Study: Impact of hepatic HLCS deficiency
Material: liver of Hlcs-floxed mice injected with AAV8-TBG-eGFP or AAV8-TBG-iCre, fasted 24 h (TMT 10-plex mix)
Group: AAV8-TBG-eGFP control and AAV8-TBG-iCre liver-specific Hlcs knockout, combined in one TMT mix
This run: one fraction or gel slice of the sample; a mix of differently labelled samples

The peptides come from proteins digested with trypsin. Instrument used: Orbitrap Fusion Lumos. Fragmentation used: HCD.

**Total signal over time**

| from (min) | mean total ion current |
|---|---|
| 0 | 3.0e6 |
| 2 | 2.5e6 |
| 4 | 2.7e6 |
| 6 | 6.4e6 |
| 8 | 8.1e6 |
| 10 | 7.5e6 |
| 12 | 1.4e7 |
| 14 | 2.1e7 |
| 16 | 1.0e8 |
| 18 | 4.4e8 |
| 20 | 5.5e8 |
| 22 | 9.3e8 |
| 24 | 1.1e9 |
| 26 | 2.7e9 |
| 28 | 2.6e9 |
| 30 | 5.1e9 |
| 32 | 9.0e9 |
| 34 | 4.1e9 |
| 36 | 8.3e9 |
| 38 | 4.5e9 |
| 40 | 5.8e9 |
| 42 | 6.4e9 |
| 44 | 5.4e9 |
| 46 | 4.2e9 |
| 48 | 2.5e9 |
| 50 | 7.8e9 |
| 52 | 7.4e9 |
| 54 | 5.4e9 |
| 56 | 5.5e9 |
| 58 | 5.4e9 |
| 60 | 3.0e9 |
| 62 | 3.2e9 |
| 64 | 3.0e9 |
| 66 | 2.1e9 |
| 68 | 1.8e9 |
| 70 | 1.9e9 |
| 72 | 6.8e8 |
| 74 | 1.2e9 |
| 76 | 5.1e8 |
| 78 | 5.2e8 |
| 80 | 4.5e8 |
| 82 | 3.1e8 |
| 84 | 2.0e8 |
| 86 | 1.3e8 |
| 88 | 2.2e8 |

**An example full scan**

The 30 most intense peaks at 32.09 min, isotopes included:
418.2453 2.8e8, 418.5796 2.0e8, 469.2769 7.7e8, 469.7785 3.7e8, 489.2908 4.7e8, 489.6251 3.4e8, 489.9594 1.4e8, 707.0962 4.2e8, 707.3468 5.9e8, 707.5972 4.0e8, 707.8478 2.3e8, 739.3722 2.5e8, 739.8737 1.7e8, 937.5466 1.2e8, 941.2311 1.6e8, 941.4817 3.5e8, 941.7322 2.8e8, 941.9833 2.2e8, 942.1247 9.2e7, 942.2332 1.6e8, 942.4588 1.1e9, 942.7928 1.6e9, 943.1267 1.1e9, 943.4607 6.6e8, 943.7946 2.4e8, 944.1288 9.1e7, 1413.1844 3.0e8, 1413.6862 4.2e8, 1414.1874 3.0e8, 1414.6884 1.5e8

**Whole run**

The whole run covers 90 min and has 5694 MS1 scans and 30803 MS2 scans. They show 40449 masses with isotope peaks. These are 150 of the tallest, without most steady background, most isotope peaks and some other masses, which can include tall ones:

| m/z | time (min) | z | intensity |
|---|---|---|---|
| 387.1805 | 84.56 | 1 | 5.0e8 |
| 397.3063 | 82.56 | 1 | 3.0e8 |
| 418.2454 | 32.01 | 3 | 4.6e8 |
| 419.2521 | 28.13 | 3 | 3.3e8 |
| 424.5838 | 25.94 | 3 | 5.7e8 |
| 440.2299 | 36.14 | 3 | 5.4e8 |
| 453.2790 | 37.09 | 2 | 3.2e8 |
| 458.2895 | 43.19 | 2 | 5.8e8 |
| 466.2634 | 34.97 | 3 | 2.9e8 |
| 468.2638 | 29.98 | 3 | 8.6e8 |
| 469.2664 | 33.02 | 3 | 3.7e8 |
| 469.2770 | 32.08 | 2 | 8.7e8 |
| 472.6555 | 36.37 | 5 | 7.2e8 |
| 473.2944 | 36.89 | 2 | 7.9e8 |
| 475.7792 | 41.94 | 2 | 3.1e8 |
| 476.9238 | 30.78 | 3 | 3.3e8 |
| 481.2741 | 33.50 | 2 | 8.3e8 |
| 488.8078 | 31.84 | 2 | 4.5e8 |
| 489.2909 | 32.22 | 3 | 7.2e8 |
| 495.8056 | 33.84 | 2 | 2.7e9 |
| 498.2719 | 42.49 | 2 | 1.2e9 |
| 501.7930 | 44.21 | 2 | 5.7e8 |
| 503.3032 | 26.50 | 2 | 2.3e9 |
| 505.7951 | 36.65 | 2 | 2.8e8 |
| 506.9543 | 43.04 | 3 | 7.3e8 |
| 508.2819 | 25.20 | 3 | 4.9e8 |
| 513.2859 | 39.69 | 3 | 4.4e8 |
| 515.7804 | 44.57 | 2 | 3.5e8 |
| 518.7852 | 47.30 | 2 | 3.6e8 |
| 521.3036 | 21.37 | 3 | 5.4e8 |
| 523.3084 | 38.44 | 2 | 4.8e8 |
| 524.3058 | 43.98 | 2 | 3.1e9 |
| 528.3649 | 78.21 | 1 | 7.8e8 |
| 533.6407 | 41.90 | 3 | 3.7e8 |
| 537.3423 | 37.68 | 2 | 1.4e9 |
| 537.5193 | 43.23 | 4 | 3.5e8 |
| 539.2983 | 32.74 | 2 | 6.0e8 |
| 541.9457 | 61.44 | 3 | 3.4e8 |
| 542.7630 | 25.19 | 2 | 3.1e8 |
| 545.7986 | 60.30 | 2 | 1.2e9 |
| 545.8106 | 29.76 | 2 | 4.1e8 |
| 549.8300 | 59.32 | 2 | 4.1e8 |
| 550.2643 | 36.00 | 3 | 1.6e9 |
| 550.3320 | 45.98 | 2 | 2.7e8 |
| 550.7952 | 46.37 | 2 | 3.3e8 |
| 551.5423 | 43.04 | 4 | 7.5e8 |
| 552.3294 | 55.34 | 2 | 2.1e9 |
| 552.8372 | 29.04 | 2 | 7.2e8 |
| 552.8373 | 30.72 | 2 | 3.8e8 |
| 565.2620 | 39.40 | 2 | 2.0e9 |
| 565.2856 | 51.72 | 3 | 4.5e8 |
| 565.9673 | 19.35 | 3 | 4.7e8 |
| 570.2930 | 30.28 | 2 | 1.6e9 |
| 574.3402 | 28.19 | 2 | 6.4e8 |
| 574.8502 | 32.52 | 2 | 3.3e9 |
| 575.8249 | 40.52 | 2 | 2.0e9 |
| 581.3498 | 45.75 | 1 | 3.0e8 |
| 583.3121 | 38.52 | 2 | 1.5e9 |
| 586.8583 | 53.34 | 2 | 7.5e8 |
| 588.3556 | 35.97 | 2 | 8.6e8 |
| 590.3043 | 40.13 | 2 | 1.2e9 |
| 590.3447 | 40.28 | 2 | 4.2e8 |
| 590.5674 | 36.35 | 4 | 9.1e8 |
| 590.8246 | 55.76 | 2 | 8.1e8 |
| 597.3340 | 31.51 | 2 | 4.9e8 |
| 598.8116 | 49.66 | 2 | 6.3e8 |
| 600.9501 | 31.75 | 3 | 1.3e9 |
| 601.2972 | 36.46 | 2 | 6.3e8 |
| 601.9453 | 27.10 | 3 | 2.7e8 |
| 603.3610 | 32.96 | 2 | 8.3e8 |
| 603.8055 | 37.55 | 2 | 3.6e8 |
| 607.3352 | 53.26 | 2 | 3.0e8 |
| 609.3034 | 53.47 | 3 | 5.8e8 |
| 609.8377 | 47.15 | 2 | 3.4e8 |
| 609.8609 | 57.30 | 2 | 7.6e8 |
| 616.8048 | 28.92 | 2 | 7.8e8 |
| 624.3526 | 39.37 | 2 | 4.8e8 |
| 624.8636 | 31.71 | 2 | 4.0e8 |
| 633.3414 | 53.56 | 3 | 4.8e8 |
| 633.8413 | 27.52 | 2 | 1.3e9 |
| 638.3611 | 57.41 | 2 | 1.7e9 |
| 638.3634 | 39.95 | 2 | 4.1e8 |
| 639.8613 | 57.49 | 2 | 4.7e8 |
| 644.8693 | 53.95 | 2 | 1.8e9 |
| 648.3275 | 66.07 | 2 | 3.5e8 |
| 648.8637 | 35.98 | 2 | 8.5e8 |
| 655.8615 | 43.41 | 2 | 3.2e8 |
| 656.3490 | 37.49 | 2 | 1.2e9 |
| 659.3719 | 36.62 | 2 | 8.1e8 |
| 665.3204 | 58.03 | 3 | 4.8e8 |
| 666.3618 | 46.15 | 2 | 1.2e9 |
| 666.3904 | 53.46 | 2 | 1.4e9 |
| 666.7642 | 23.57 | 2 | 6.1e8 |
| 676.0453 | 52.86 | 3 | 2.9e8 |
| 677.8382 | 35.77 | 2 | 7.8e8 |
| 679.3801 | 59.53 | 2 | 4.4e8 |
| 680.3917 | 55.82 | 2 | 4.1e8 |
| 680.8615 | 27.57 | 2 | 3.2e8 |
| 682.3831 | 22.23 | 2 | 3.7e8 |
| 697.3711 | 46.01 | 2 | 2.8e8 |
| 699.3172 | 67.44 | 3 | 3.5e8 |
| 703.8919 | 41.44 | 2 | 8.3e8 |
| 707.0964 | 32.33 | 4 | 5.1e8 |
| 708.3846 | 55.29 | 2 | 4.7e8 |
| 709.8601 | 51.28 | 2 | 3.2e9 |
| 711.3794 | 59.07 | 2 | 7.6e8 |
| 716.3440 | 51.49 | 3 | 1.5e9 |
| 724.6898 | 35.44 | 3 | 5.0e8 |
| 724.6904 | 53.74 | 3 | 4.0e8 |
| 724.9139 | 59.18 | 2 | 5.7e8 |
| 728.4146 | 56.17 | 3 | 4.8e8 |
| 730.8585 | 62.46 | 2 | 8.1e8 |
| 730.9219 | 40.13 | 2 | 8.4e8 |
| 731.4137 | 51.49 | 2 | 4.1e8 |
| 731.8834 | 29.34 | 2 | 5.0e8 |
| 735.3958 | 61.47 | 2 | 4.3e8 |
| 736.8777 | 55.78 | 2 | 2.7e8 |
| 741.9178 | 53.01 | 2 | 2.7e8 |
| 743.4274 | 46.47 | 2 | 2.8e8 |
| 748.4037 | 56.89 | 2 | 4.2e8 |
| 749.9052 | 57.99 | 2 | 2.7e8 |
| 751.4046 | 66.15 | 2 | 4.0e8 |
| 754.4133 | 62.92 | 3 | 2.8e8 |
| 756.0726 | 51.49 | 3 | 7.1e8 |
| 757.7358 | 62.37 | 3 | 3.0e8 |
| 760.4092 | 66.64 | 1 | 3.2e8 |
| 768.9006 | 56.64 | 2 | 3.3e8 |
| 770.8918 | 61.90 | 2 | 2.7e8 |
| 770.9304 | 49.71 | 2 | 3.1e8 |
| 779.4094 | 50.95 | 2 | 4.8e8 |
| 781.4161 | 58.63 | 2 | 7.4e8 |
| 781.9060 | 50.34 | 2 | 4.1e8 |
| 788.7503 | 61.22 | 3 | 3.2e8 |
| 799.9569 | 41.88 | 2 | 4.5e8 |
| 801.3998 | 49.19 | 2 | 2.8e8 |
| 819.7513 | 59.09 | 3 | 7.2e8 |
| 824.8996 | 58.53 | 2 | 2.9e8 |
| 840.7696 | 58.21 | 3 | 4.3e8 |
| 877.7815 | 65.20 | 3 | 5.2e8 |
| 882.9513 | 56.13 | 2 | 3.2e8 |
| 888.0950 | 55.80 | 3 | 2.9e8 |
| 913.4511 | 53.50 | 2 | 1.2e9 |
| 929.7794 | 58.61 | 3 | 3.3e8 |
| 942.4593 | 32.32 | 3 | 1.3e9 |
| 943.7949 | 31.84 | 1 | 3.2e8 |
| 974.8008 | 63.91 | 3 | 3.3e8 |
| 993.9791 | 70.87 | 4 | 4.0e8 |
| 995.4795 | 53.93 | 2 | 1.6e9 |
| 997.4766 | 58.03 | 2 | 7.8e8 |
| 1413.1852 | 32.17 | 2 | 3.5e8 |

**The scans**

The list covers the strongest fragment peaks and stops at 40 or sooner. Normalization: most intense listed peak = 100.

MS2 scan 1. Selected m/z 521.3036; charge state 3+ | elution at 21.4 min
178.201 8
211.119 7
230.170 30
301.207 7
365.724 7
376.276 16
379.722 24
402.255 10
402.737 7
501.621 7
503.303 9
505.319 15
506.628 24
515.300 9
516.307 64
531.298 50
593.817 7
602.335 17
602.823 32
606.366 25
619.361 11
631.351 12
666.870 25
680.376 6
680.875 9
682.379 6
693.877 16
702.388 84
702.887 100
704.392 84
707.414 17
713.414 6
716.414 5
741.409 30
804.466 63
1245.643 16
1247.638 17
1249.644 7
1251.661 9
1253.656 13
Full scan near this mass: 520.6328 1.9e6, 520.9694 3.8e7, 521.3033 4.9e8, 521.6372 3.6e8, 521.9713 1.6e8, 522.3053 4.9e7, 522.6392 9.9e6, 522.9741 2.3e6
Peptide matches:
* (tmt)-ATEARPTTEK(tmt) (0.99)
Peaks accounted for: 230.170 (cleaved tag); 301.207 (b1); 376.276 (y1); 379.722 (b5(2+)); 402.255 (b2); 402.737 (y5(2+)); 503.303 (a3); 505.319 (y2); 515.300 (parent-H2O(3+)); 516.307 (y7(2+)); 531.298 (b3); 593.817 (b9(2+)); 602.335 (b4); 606.366 (y3); 631.351 (y9(2+)); 707.414 (y4); 741.409 (b5-NH3); 804.466 (y5)

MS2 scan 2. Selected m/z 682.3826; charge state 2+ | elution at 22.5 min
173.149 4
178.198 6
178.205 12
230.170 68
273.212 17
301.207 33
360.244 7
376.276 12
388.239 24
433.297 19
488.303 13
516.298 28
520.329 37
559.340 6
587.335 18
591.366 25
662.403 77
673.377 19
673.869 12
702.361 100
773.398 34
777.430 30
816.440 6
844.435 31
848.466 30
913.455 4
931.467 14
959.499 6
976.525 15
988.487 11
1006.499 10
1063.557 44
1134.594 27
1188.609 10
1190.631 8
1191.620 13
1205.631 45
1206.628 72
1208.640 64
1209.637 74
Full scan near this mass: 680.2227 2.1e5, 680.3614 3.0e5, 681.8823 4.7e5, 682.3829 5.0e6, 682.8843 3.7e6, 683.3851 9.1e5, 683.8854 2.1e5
Peptide matches:
* (tmt)-ASQADAASGK(tmt) (0.99)
Peaks accounted for: 230.170 (cleaved tag); 273.212 (a1); 301.207 (b1); 360.244 (a2); 376.276 (y1); 388.239 (b2); 433.297 (y2); 488.303 (a3); 516.298 (b3); 520.329 (y3); 559.340 (a4); 587.335 (b4); 591.366 (y4); 662.403 (y5); 673.377 (parent-H2O(2+)); 673.869 (parent-NH3(2+)); 702.361 (b5); 773.398 (b6); 777.430 (y6); 816.440 (a7); 844.435 (b7); 848.466 (y7); 913.455 (b8-H2O); 931.467 (b8); 959.499 (y8-NH3); 976.525 (y8); 988.487 (b9); 1063.557 (y9)

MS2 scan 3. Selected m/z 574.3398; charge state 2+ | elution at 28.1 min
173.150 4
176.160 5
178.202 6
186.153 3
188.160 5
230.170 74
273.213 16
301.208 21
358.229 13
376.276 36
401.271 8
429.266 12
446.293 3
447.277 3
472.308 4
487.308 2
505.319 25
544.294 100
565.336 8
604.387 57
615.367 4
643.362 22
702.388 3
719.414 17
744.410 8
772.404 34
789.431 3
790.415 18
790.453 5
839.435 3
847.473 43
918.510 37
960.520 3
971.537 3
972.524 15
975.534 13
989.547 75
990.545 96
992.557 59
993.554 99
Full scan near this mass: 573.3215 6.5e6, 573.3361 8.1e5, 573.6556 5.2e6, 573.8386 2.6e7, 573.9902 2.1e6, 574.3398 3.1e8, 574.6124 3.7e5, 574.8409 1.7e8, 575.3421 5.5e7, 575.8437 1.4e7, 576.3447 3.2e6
Peptide matches:
* (tmt)-AGADVEK(tmt) (0.99)
Peaks accounted for: 230.170 (cleaved tag); 273.213 (a1); 301.208 (b1); 358.229 (b2); 376.276 (y1); 401.271 (a3); 429.266 (b3); 487.308 (y2-H2O); 505.319 (y2); 544.294 (b4); 565.336 (parent-H2O(2+)); 604.387 (y3); 615.367 (a5); 643.362 (b5); 702.388 (y4-NH3); 719.414 (y4); 744.410 (a6); 772.404 (b6); 790.453 (y5); 847.473 (y6)

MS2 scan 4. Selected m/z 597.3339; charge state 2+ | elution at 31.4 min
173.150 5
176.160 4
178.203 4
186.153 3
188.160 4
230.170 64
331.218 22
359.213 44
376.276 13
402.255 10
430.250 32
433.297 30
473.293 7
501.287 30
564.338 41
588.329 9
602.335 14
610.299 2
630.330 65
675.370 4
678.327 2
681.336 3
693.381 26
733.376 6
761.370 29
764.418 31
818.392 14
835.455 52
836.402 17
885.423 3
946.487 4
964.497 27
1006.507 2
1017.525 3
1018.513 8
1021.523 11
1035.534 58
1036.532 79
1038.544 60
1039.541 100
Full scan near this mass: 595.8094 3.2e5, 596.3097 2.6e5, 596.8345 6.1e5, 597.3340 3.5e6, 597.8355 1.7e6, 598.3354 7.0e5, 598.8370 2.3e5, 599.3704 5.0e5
Peptide matches:
* (tmt)-EAAEMGK(tmt) (0.99)
Peaks accounted for: 230.170 (cleaved tag); 331.218 (a1); 359.213 (b1); 376.276 (y1); 402.255 (a2); 430.250 (b2); 433.297 (y2); 473.293 (a3); 501.287 (b3); 564.338 (y3); 588.329 (parent-H2O(2+)); 602.335 (a4); 630.330 (b4); 675.370 (y4-H2O); 693.381 (y4); 733.376 (a5); 761.370 (b5); 764.418 (y5); 818.392 (b6); 835.455 (y6)

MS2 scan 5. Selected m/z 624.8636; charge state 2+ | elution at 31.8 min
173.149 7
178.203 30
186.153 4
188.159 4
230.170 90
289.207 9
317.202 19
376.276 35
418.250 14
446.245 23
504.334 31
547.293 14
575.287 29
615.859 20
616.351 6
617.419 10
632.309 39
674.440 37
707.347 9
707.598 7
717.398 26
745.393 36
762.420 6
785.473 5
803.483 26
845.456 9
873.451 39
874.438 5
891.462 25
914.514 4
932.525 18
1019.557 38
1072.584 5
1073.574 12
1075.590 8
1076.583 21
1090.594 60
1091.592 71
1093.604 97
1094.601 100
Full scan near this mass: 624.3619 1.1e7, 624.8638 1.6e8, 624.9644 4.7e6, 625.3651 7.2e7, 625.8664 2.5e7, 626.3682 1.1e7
Peptide matches:
* (tmt)-SEEGLQK(tmt) (0.99)
Peaks accounted for: 230.170 (cleaved tag); 289.207 (a1); 317.202 (b1); 376.276 (y1); 418.250 (a2); 446.245 (b2); 504.334 (y2); 547.293 (a3); 575.287 (b3); 615.859 (parent-H2O(2+)); 616.351 (parent-NH3(2+)); 617.419 (y3); 632.309 (b4); 674.440 (y4); 717.398 (a5); 745.393 (b5); 785.473 (y5-H2O); 803.483 (y5); 845.456 (a6); 873.451 (b6); 914.514 (y6-H2O); 932.525 (y6)

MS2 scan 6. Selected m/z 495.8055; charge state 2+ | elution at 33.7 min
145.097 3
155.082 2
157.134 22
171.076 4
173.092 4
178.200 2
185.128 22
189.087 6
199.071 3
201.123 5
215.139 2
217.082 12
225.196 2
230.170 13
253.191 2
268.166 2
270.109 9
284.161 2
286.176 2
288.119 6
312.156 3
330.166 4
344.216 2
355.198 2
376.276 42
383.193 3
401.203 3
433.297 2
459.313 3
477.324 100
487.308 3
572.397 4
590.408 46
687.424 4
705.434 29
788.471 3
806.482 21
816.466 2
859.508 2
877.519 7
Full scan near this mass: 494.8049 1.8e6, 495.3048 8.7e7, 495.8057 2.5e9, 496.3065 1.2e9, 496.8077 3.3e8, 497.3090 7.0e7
Peptide matches:
* LATDLTK(tmt) (0.99)
Peaks accounted for: 145.097 (int AT-CO); 155.082 (int AT-H2O); 157.134 (a2); 173.092 (int AT); 185.128 (b2); 189.087 (int TD-CO); 199.071 (int TD-H2O); 215.139 (int LT); 217.082 (int TD); 230.170 (cleaved tag); 268.166 (b3-H2O); 270.109 (int ATD-H2O); 286.176 (b3); 288.119 (int ATD); 312.156 (int TDL-H2O); 330.166 (int TDL); 344.216 (y4-H2O(2+)); 376.276 (y1); 383.193 (b4-H2O); 401.203 (b4); 459.313 (y2-H2O); 477.324 (y2); 572.397 (y3-H2O); 590.408 (y3); 687.424 (y4-H2O); 705.434 (y4); 788.471 (y5-H2O); 806.482 (y5); 859.508 (y6-H2O); 877.519 (y6)

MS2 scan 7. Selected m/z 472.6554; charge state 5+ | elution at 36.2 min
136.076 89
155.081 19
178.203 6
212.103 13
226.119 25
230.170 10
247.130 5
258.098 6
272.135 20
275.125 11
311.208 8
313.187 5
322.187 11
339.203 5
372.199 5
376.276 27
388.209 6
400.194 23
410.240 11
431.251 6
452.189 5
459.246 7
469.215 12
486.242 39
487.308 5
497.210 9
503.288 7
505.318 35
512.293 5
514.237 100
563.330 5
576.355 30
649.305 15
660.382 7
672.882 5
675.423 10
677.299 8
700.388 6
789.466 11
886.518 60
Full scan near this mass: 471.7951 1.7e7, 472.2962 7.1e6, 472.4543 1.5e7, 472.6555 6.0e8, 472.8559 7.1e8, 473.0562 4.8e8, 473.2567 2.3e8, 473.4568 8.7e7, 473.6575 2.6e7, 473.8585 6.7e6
Peptide matches:
* RDQNYPGAIAIHHPNVAEK(tmt) (0.99)
Peaks accounted for: 136.076 (immonium Y); 155.081 (int PG); 212.103 (int PN); 226.119 (int PGA); 230.170 (cleaved tag); 247.130 (int HH-CO); 272.135 (b2); 275.125 (int HH); 313.187 (int GAIA); 322.187 (int AIH); 339.203 (int PGAI); 372.199 (a3); 376.276 (y1); 388.209 (int IHH); 400.194 (b3); 410.240 (int PGAIA); 459.246 (int AIHH); 486.242 (a4); 487.308 (y2-H2O); 497.210 (b4-NH3); 503.288 (y7-H2O(2+)); 505.318 (y2); 512.293 (y7(2+)); 514.237 (b4); 576.355 (y3); 649.305 (a5); 672.882 (y10(2+)); 675.423 (y4); 677.299 (b5); 789.466 (y5); 886.518 (y6)

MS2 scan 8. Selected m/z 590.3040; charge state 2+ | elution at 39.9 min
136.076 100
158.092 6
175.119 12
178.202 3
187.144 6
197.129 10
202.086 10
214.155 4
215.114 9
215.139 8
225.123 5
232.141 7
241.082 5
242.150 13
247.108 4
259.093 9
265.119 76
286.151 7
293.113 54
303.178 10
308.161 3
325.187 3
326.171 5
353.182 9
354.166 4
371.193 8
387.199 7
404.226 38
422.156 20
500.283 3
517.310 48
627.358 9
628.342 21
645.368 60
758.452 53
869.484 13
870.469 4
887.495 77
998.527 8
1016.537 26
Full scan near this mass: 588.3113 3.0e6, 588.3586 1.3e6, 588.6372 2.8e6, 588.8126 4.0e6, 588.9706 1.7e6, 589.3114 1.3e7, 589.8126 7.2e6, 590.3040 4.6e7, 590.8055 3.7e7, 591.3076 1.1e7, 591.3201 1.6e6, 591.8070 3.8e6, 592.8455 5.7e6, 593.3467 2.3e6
Peptide matches:
* YEELQITAGR (0.99)
Peaks accounted for: 136.076 (immonium Y); 158.092 (y1-NH3); 175.119 (y1); 187.144 (int IT-CO); 197.129 (int IT-H2O); 214.155 (int LQ-CO); 215.114 (y2-NH3); 215.139 (int IT); 232.141 (y2); 241.082 (int EE-H2O); 242.150 (int LQ); 259.093 (int EE); 265.119 (a2); 286.151 (y3-NH3); 293.113 (b2); 303.178 (y3); 353.182 (int ELQ-H2O); 371.193 (int ELQ); 387.199 (y4-NH3); 404.226 (y4); 422.156 (b3); 500.283 (y5-NH3); 517.310 (y5); 627.358 (y6-H2O); 628.342 (y6-NH3); 645.368 (y6); 758.452 (y7); 869.484 (y8-H2O); 870.469 (y8-NH3); 887.495 (y8); 998.527 (y9-H2O); 1016.537 (y9)

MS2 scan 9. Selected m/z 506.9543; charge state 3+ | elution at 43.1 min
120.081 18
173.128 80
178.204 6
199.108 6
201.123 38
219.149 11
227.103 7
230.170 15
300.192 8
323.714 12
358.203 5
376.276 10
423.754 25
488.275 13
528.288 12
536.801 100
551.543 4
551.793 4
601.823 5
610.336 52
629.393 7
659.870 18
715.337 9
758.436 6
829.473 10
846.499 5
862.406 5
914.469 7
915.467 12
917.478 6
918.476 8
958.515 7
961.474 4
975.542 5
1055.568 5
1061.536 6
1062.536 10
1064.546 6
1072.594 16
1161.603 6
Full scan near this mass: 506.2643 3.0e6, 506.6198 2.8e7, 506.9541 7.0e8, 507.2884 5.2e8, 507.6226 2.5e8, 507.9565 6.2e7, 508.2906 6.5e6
Peptide matches:
* SLVFPEAENRK(tmt) (0.99)
Peaks accounted for: 120.081 (immonium F); 173.128 (a2); 199.108 (int PE-CO); 201.123 (b2); 227.103 (int PE); 230.170 (cleaved tag); 300.192 (b3); 323.714 (y3(2+)); 376.276 (y1); 423.754 (y5(2+)); 488.275 (y6(2+)); 528.288 (y7-NH3(2+)); 536.801 (y7(2+)); 601.823 (y8-NH3(2+)); 610.336 (y8(2+)); 629.393 (y3-NH3); 659.870 (y9(2+)); 758.436 (y4-NH3); 829.473 (y5-NH3); 846.499 (y5); 958.515 (y6-NH3); 975.542 (y6); 1055.568 (y7-NH3); 1072.594 (y7)

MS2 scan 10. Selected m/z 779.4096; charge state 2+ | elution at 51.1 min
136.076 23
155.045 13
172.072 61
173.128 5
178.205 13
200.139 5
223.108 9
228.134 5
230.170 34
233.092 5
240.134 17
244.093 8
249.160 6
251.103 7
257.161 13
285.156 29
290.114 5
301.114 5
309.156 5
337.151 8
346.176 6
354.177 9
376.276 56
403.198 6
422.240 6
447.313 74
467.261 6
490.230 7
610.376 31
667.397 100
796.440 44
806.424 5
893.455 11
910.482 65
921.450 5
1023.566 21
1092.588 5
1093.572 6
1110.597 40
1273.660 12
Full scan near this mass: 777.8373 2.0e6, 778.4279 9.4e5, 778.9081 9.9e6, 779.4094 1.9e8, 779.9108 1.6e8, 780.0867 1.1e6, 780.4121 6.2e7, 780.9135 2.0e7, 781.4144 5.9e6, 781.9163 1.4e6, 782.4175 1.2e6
Peptide matches:
* GNIYSLNEGYAK(tmt) (0.99)
Peaks accounted for: 136.076 (immonium Y); 155.045 (b2-NH3); 172.072 (b2); 200.139 (int NI-CO); 223.108 (int YS-CO); 228.134 (int NI); 230.170 (cleaved tag); 233.092 (int YS-H2O); 244.093 (int NE); 251.103 (int YS); 257.161 (a3); 285.156 (b3); 301.114 (int NEG); 376.276 (y1); 447.313 (y2); 610.376 (y3); 667.397 (y4); 796.440 (y5); 893.455 (y6-NH3); 910.482 (y6); 1023.566 (y7); 1092.588 (y8-H2O); 1093.572 (y8-NH3); 1110.597 (y8); 1273.660 (y9)

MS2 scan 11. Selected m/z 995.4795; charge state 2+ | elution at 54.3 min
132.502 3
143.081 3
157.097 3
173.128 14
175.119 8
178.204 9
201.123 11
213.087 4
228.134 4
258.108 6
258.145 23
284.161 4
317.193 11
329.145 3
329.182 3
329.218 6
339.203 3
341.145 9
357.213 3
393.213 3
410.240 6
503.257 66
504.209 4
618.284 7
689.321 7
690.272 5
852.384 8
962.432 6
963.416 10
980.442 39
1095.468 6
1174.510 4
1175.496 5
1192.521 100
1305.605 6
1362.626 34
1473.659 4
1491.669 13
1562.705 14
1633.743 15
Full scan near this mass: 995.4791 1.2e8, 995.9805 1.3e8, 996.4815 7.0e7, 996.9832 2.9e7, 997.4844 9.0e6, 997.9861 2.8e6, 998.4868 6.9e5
Peptide matches:
* SLGVAAEGLPDQYADGEAAR (0.99)
Peaks accounted for: 143.081 (int AA); 157.097 (int GV); 173.128 (a2); 175.119 (y1); 201.123 (b2); 213.087 (int PD); 228.134 (int GVA); 258.108 (int AEG); 258.145 (b3); 317.193 (y3); 329.145 (int AAEG); 329.218 (a4); 339.203 (b4-H2O); 341.145 (int PDQ); 357.213 (b4); 410.240 (b5-H2O); 503.257 (y5); 504.209 (int PDQY); 618.284 (y6); 689.321 (y7); 690.272 (int PDQYAD); 852.384 (y8); 962.432 (y9-H2O); 963.416 (y9-NH3); 980.442 (y9); 1095.468 (y10); 1174.510 (y11-H2O); 1175.496 (y11-NH3); 1192.521 (y11); 1305.605 (y12); 1362.626 (y13); 1473.659 (y14-H2O); 1491.669 (y14); 1562.705 (y15); 1633.743 (y16)

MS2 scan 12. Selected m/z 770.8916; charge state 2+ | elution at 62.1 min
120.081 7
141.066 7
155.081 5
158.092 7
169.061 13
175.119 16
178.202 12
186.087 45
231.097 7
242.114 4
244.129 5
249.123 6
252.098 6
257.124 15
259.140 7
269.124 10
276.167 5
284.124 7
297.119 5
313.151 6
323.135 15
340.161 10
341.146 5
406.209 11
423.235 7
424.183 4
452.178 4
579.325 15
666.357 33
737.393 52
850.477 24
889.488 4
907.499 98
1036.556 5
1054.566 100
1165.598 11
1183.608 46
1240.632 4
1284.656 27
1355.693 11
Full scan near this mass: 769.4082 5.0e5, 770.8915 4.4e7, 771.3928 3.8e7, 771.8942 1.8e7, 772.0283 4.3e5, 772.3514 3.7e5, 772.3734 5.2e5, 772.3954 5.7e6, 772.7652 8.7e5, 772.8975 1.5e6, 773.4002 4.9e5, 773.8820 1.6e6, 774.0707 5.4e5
Peptide matches:
* ANATEFGLASGVFTR (0.99)
Peaks accounted for: 120.081 (immonium F); 158.092 (a2); 169.061 (b2-NH3); 175.119 (y1); 186.087 (b2); 231.097 (int TE); 244.129 (int SGV); 249.123 (int FT); 257.124 (b3); 259.140 (y2-NH3); 276.167 (y2); 340.161 (b4-H2O); 341.146 (b4-NH3); 406.209 (y3-NH3); 423.235 (y3); 579.325 (y5); 666.357 (y6); 737.393 (y7); 850.477 (y8); 889.488 (y9-H2O); 907.499 (y9); 1036.556 (y10-H2O); 1054.566 (y10); 1165.598 (y11-H2O); 1183.608 (y11); 1284.656 (y12); 1355.693 (y13)

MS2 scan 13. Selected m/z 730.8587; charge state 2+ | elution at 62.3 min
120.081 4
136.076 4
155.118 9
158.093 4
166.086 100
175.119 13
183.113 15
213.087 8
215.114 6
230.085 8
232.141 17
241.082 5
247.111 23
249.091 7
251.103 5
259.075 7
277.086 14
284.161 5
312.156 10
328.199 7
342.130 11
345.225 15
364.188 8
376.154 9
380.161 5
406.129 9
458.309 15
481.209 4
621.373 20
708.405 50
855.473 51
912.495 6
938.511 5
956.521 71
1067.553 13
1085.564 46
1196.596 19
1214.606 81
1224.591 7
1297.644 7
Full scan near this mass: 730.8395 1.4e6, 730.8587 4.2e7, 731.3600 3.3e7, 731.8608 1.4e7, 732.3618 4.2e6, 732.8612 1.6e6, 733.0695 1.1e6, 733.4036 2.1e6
Peptide matches:
* VM(ox)EETFSYLLGR (0.99)
Peaks accounted for: 120.081 (immonium F); 136.076 (immonium Y); 158.093 (y1-NH3); 175.119 (y1); 183.113 (b2-CH4SO); 215.114 (y2-NH3); 232.141 (y2); 247.111 (b2); 249.091 (int M(ox)E-CO); 251.103 (int SY); 259.075 (int M(ox)E-H2O); 277.086 (int M(ox)E); 312.156 (b3-CH4SO); 328.199 (y3-NH3); 345.225 (y3); 364.188 (int SYL); 376.154 (b3); 406.129 (int M(ox)EE); 458.309 (y4); 621.373 (y5); 708.405 (y6); 855.473 (y7); 938.511 (y8-H2O); 956.521 (y8); 1067.553 (y9-H2O); 1085.564 (y9); 1196.596 (y10-H2O); 1214.606 (y10); 1297.644 (y11-CH4SO)

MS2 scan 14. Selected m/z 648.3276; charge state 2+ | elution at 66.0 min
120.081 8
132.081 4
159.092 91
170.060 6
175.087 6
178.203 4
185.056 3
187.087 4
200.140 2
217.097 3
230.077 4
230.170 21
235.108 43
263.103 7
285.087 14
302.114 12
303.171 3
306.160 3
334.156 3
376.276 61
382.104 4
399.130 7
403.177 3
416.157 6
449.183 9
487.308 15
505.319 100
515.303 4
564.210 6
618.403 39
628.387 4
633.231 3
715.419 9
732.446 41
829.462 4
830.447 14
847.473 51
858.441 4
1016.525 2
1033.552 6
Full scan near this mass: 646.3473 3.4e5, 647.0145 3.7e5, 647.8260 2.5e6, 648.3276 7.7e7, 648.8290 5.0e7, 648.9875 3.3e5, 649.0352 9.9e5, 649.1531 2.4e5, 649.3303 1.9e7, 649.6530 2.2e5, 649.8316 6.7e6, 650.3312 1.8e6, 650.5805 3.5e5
Peptide matches:
* DFWDNLEK(tmt) (0.99)
Peaks accounted for: 120.081 (immonium F); 159.092 (immonium W); 230.077 (int DN); 230.170 (cleaved tag); 235.108 (a2); 263.103 (b2); 302.114 (int WD); 306.160 (int FW-CO); 334.156 (int FW); 376.276 (y1); 416.157 (int WDN); 449.183 (b3); 487.308 (y2-H2O); 505.319 (y2); 564.210 (b4); 618.403 (y3); 715.419 (y4-NH3); 732.446 (y4); 829.462 (y5-H2O); 830.447 (y5-NH3); 847.473 (y5); 1016.525 (y6-NH3); 1033.552 (y6)

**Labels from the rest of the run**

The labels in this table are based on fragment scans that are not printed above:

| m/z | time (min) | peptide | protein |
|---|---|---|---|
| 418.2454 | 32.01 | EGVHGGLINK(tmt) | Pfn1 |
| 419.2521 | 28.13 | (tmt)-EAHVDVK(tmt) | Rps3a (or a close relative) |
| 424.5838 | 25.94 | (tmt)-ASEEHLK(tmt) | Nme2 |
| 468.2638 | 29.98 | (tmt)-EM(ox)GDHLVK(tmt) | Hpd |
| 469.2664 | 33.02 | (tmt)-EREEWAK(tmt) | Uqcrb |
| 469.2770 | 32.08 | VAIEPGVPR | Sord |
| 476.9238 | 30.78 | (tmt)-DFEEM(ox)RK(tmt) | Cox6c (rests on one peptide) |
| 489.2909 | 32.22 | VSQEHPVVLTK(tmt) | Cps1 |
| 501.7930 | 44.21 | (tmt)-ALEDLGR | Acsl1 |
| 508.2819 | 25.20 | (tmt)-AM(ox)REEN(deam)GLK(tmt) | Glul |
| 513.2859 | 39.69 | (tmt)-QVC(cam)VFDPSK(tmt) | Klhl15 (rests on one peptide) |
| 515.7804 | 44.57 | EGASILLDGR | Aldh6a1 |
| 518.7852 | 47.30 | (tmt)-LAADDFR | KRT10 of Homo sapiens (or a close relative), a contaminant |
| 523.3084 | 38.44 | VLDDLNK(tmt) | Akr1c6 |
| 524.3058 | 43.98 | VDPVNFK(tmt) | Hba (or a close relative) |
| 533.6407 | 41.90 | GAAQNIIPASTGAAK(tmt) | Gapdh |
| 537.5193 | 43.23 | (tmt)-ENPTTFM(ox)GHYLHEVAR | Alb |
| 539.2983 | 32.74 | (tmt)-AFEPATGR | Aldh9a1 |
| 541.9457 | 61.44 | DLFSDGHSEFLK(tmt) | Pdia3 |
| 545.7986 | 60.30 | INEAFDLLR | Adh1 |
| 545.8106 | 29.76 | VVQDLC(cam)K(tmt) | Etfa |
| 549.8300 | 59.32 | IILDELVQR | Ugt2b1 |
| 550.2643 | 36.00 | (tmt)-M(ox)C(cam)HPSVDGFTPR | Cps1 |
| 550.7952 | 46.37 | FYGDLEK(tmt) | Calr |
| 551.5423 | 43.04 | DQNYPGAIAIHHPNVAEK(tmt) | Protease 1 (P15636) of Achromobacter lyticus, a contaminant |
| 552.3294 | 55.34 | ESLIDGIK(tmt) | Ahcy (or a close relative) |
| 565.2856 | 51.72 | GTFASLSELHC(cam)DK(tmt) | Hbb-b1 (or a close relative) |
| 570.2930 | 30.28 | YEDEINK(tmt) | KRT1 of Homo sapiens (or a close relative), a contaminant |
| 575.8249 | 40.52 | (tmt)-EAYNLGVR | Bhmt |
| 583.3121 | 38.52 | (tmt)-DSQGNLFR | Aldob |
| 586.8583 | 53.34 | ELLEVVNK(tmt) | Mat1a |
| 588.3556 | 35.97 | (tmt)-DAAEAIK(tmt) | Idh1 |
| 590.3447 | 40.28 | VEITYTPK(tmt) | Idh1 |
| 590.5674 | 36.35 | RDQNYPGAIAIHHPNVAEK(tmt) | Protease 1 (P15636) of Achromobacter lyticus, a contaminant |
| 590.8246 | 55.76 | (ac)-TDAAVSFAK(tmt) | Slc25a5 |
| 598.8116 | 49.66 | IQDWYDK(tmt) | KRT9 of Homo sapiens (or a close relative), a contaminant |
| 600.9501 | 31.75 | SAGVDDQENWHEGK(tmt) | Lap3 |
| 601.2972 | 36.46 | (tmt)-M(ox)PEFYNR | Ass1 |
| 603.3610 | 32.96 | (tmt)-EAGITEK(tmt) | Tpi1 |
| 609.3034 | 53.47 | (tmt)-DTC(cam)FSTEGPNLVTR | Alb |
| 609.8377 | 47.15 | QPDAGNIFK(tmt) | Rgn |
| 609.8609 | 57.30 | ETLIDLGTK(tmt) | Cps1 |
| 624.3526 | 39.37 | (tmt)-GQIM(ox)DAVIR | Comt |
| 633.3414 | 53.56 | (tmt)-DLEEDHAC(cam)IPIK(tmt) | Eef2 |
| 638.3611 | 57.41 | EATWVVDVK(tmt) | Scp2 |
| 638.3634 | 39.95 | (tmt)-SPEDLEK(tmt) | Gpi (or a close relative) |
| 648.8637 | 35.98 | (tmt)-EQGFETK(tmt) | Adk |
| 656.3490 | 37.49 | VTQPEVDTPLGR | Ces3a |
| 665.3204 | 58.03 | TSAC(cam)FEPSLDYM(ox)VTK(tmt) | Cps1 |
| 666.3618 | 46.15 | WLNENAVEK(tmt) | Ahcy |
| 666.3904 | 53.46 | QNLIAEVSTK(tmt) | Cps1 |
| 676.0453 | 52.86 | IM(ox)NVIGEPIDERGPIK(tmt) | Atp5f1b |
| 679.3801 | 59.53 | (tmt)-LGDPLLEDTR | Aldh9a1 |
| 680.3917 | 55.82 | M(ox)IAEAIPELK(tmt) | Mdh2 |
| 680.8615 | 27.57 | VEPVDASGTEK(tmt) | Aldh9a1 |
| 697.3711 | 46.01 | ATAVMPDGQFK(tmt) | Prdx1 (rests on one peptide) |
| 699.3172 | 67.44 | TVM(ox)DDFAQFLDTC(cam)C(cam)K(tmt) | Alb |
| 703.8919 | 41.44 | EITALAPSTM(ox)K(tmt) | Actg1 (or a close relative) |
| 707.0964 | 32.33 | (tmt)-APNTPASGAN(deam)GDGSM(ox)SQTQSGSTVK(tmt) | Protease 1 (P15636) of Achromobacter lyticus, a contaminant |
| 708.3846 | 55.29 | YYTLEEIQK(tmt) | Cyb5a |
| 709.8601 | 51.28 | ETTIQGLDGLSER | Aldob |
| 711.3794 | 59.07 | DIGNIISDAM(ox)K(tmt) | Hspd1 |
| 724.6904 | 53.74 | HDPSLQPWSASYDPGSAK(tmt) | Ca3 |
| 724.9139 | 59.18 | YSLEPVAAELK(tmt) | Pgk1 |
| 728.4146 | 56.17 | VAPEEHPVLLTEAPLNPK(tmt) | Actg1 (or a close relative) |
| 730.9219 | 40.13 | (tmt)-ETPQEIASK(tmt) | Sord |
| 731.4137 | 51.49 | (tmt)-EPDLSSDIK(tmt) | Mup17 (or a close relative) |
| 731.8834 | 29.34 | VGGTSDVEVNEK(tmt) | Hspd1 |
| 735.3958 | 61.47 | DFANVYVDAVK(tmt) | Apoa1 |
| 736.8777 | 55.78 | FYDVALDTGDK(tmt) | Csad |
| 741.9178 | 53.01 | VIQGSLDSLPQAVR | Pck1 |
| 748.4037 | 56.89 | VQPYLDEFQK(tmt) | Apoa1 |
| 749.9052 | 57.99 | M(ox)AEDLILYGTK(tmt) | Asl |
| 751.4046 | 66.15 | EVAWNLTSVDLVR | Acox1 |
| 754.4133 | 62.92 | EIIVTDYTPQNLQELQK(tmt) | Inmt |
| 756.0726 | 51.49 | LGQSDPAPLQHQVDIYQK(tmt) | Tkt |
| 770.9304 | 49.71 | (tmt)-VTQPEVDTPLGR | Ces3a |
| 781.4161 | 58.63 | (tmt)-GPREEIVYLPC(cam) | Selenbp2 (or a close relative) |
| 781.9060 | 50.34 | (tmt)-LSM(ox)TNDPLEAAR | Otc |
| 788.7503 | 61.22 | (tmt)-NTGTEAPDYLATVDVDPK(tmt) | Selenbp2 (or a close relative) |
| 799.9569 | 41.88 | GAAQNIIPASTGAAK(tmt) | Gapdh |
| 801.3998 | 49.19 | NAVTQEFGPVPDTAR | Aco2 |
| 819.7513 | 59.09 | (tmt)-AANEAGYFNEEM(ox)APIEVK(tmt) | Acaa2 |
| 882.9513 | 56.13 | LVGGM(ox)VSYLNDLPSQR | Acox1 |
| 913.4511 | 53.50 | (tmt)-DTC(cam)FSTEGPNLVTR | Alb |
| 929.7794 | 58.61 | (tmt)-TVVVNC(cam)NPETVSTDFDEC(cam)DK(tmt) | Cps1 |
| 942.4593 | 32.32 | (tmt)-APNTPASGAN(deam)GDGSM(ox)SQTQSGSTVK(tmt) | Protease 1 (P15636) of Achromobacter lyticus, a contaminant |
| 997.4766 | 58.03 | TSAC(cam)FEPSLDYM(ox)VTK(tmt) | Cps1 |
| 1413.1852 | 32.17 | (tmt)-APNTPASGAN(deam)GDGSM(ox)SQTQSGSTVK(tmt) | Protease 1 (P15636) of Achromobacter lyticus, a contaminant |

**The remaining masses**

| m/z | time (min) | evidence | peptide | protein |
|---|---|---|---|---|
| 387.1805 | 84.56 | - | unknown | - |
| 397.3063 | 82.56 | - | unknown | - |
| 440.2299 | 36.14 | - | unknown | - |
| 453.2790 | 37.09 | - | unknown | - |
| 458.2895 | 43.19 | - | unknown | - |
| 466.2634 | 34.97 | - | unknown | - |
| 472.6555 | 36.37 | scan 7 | RDQNYPGAIAIHHPNVAEK(tmt) | Protease 1 (P15636) of Achromobacter lyticus, a contaminant |
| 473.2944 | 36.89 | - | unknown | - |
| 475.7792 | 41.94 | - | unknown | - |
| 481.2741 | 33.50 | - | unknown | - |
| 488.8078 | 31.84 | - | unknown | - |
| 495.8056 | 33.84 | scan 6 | LATDLTK(tmt) | Alb |
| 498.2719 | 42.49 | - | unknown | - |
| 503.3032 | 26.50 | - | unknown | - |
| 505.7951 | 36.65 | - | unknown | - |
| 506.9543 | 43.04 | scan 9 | SLVFPEAENRK(tmt) | Otc |
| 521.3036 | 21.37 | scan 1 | (tmt)-ATEARPTTEK(tmt) | Sardh |
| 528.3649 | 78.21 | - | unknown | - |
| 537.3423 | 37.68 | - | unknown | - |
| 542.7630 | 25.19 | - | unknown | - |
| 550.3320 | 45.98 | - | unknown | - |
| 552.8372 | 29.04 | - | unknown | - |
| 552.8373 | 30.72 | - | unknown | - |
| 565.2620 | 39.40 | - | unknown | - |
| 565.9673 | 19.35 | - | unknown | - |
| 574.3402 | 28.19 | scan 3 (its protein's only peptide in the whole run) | (tmt)-AGADVEK(tmt) | Uroc1 (rests on one peptide) |
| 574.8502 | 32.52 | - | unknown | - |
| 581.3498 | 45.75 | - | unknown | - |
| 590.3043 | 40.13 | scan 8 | YEELQITAGR | KRT1 of Homo sapiens (or a close relative), a contaminant |
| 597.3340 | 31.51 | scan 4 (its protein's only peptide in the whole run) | (tmt)-EAAEMGK(tmt) | Eef1a1 (or a close relative) (rests on one peptide) |
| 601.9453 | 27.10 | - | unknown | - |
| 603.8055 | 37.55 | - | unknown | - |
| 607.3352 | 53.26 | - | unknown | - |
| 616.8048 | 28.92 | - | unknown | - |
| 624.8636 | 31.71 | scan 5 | (tmt)-SEEGLQK(tmt) | Hsd11b1 |
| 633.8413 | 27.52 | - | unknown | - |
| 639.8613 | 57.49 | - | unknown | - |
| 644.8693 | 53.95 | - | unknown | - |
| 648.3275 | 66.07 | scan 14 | DFWDNLEK(tmt) | Apoa1 |
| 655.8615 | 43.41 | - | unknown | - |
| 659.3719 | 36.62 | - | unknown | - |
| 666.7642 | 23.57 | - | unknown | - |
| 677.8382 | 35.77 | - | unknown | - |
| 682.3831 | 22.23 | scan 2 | (tmt)-ASQADAASGK(tmt) | Bdh1 |
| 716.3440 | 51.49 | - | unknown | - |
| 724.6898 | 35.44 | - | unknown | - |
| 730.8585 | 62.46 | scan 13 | VM(ox)EETFSYLLGR | Arg1 |
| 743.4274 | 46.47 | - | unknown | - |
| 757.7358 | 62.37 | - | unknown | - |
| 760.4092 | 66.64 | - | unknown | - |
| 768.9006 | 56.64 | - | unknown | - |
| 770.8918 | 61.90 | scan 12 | ANATEFGLASGVFTR | Aldh1l1 |
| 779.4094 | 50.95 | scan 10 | GNIYSLNEGYAK(tmt) | Fbp1 |
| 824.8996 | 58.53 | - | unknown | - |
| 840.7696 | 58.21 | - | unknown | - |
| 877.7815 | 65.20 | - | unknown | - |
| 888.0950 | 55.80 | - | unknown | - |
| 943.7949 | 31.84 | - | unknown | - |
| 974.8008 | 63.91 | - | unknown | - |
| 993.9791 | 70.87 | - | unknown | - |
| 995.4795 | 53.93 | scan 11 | SLGVAAEGLPDQYADGEAAR | Gnmt |

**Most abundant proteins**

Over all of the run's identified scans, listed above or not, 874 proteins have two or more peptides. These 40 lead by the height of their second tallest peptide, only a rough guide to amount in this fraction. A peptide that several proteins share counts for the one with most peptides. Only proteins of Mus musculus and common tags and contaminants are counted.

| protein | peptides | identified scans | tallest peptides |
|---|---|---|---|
| Fructose-bisphosphate aldolase B (Aldob, Q91Y97) | 10 | 26 | 3.2e9 1.5e9 2.5e7 |
| Carbamoyl-phosphate synthase [ammonia], mitochondrial (Cps1, Q8C196) | 21 | 114 | 1.6e9 1.4e9 7.8e8 |
| Albumin (Alb, P07724) | 19 | 199 | 2.7e9 1.2e9 3.5e8 |
| Keratin, type II cytoskeletal 1 (KRT1, P04264, Homo sapiens), a common contaminant | 16 | 96 | 1.6e9 1.2e9 1.4e8 |
| Adenosylhomocysteinase (Ahcy, P50247) | 7 | 30 | 2.1e9 1.2e9 1.5e8 |
| Protease 1 (P15636, Achromobacter lyticus), a common contaminant | 11 | 159 | 1.3e9 9.1e8 7.5e8 |
| Betaine--homocysteine S-methyltransferase 1 (Bhmt, O35490) | 10 | 96 | 2.0e9 8.7e8 1.2e8 |
| Sorbitol dehydrogenase (Sord, Q64442) | 4 | 16 | 8.7e8 8.4e8 2.9e6 |
| 60 kDa heat shock protein, mitochondrial (Hspd1, P63038) | 7 | 62 | 7.6e8 6.2e8 5.0e8 |
| Actin, cytoplasmic 2 (Actg1, P63260) (or a close relative) | 6 | 71 | 8.3e8 4.8e8 9.3e6 |
| 4-trimethylaminobutyraldehyde dehydrogenase (Aldh9a1, Q9JLJ2) | 5 | 20 | 6.0e8 4.4e8 3.2e8 |
| Apolipoprotein A-I (Apoa1, Q00623) | 5 | 14 | 4.3e8 4.2e8 3.5e8 |
| Isocitrate dehydrogenase [NADP] cytoplasmic (Idh1, O88844) | 4 | 13 | 8.6e8 4.2e8 1.9e8 |
| Ornithine transcarbamylase, mitochondrial (Otc, P11725) | 3 | 13 | 7.3e8 4.1e8 0 |
| Peroxisomal acyl-coenzyme A oxidase 1 (Acox1, Q9R0H0) | 8 | 29 | 4.0e8 3.2e8 2.2e8 |
| Selenium-binding protein 2 (Selenbp2, Q63836) | 10 | 23 | 7.4e8 3.2e8 1.8e8 |
| Protein disulfide-isomerase A3 (Pdia3, P27773) | 12 | 88 | 3.4e8 2.6e8 1.0e8 |
| Stress-70 protein, mitochondrial (Hspa9, P38647) | 9 | 45 | 2.7e8 2.6e8 1.7e8 |
| Keratin, type I cytoskeletal 10 (KRT10, P13645, Homo sapiens), a common contaminant | 7 | 21 | 3.6e8 2.6e8 2.4e8 |
| Nucleoside diphosphate kinase B (Nme2, Q01768) | 2 | 7 | 5.7e8 2.6e8 |
| Long-chain-fatty-acid--CoA ligase 1 (Acsl1, P41216) | 8 | 20 | 5.7e8 2.5e8 1.3e8 |
| Estradiol 17 beta-dehydrogenase 5 (Akr1c6, P70694) | 8 | 102 | 4.8e8 2.4e8 3.3e7 |
| Hemoglobin subunit beta-1 (Hbb-b1, P02088) | 7 | 21 | 4.5e8 2.4e8 8.4e7 |
| 4-hydroxyphenylpyruvate dioxygenase (Hpd, P49429) | 7 | 79 | 8.6e8 2.3e8 5.4e7 |
| 3-ketoacyl-CoA thiolase, mitochondrial (Acaa2, Q8BWT1) | 5 | 72 | 7.2e8 2.1e8 3.7e7 |
| Carbonic anhydrase 3 (Ca3, P16015) | 10 | 46 | 4.0e8 2.0e8 1.5e8 |
| Peroxiredoxin-6 (Prdx6, O08709) | 3 | 22 | 2.3e8 2.0e8 1.5e8 |
| Arginase-1 (Arg1, Q61176) | 5 | 54 | 8.1e8 1.8e8 2.5e7 |
| Calreticulin (Calr, P14211) | 9 | 27 | 3.3e8 1.8e8 3.9e7 |
| Murinoglobulin-1 (Mug1, P28665) | 7 | 24 | 2.4e8 1.8e8 5.3e7 |
| Protein disulfide-isomerase (P4hb, P09103) | 9 | 41 | 2.5e8 1.7e8 1.2e8 |
| Peroxisomal multifunctional enzyme type 2 (Hsd17b4, P51660) | 5 | 29 | 1.9e8 1.7e8 3.3e7 |
| ATP synthase F(1) complex catalytic subunit beta, mitochondrial (Atp5f1b, P56480) | 6 | 21 | 2.9e8 1.7e8 1.4e8 |
| Malate dehydrogenase, mitochondrial (Mdh2, P08249) | 3 | 10 | 4.1e8 1.7e8 1.0e8 |
| Glycogen phosphorylase, liver form (Pygl, Q9ET01) | 5 | 15 | 1.8e8 1.6e8 6.8e7 |
| Phosphoglycerate kinase 1 (Pgk1, P09411) | 6 | 11 | 5.7e8 1.5e8 1.2e7 |
| Fumarate hydratase, mitochondrial (Fh, P97807) | 6 | 26 | 1.9e8 1.4e8 1.2e8 |
| Cytosol aminopeptidase (Lap3, Q9CPY7) | 7 | 15 | 1.3e9 1.4e8 1.1e8 |
| Tubulin beta-4B chain (Tubb4b, P68372) | 4 | 15 | 1.4e8 1.4e8 3.4e7 |
| Glucose-6-phosphate isomerase (Gpi, P06745) | 2 | 8 | 4.1e8 1.4e8 |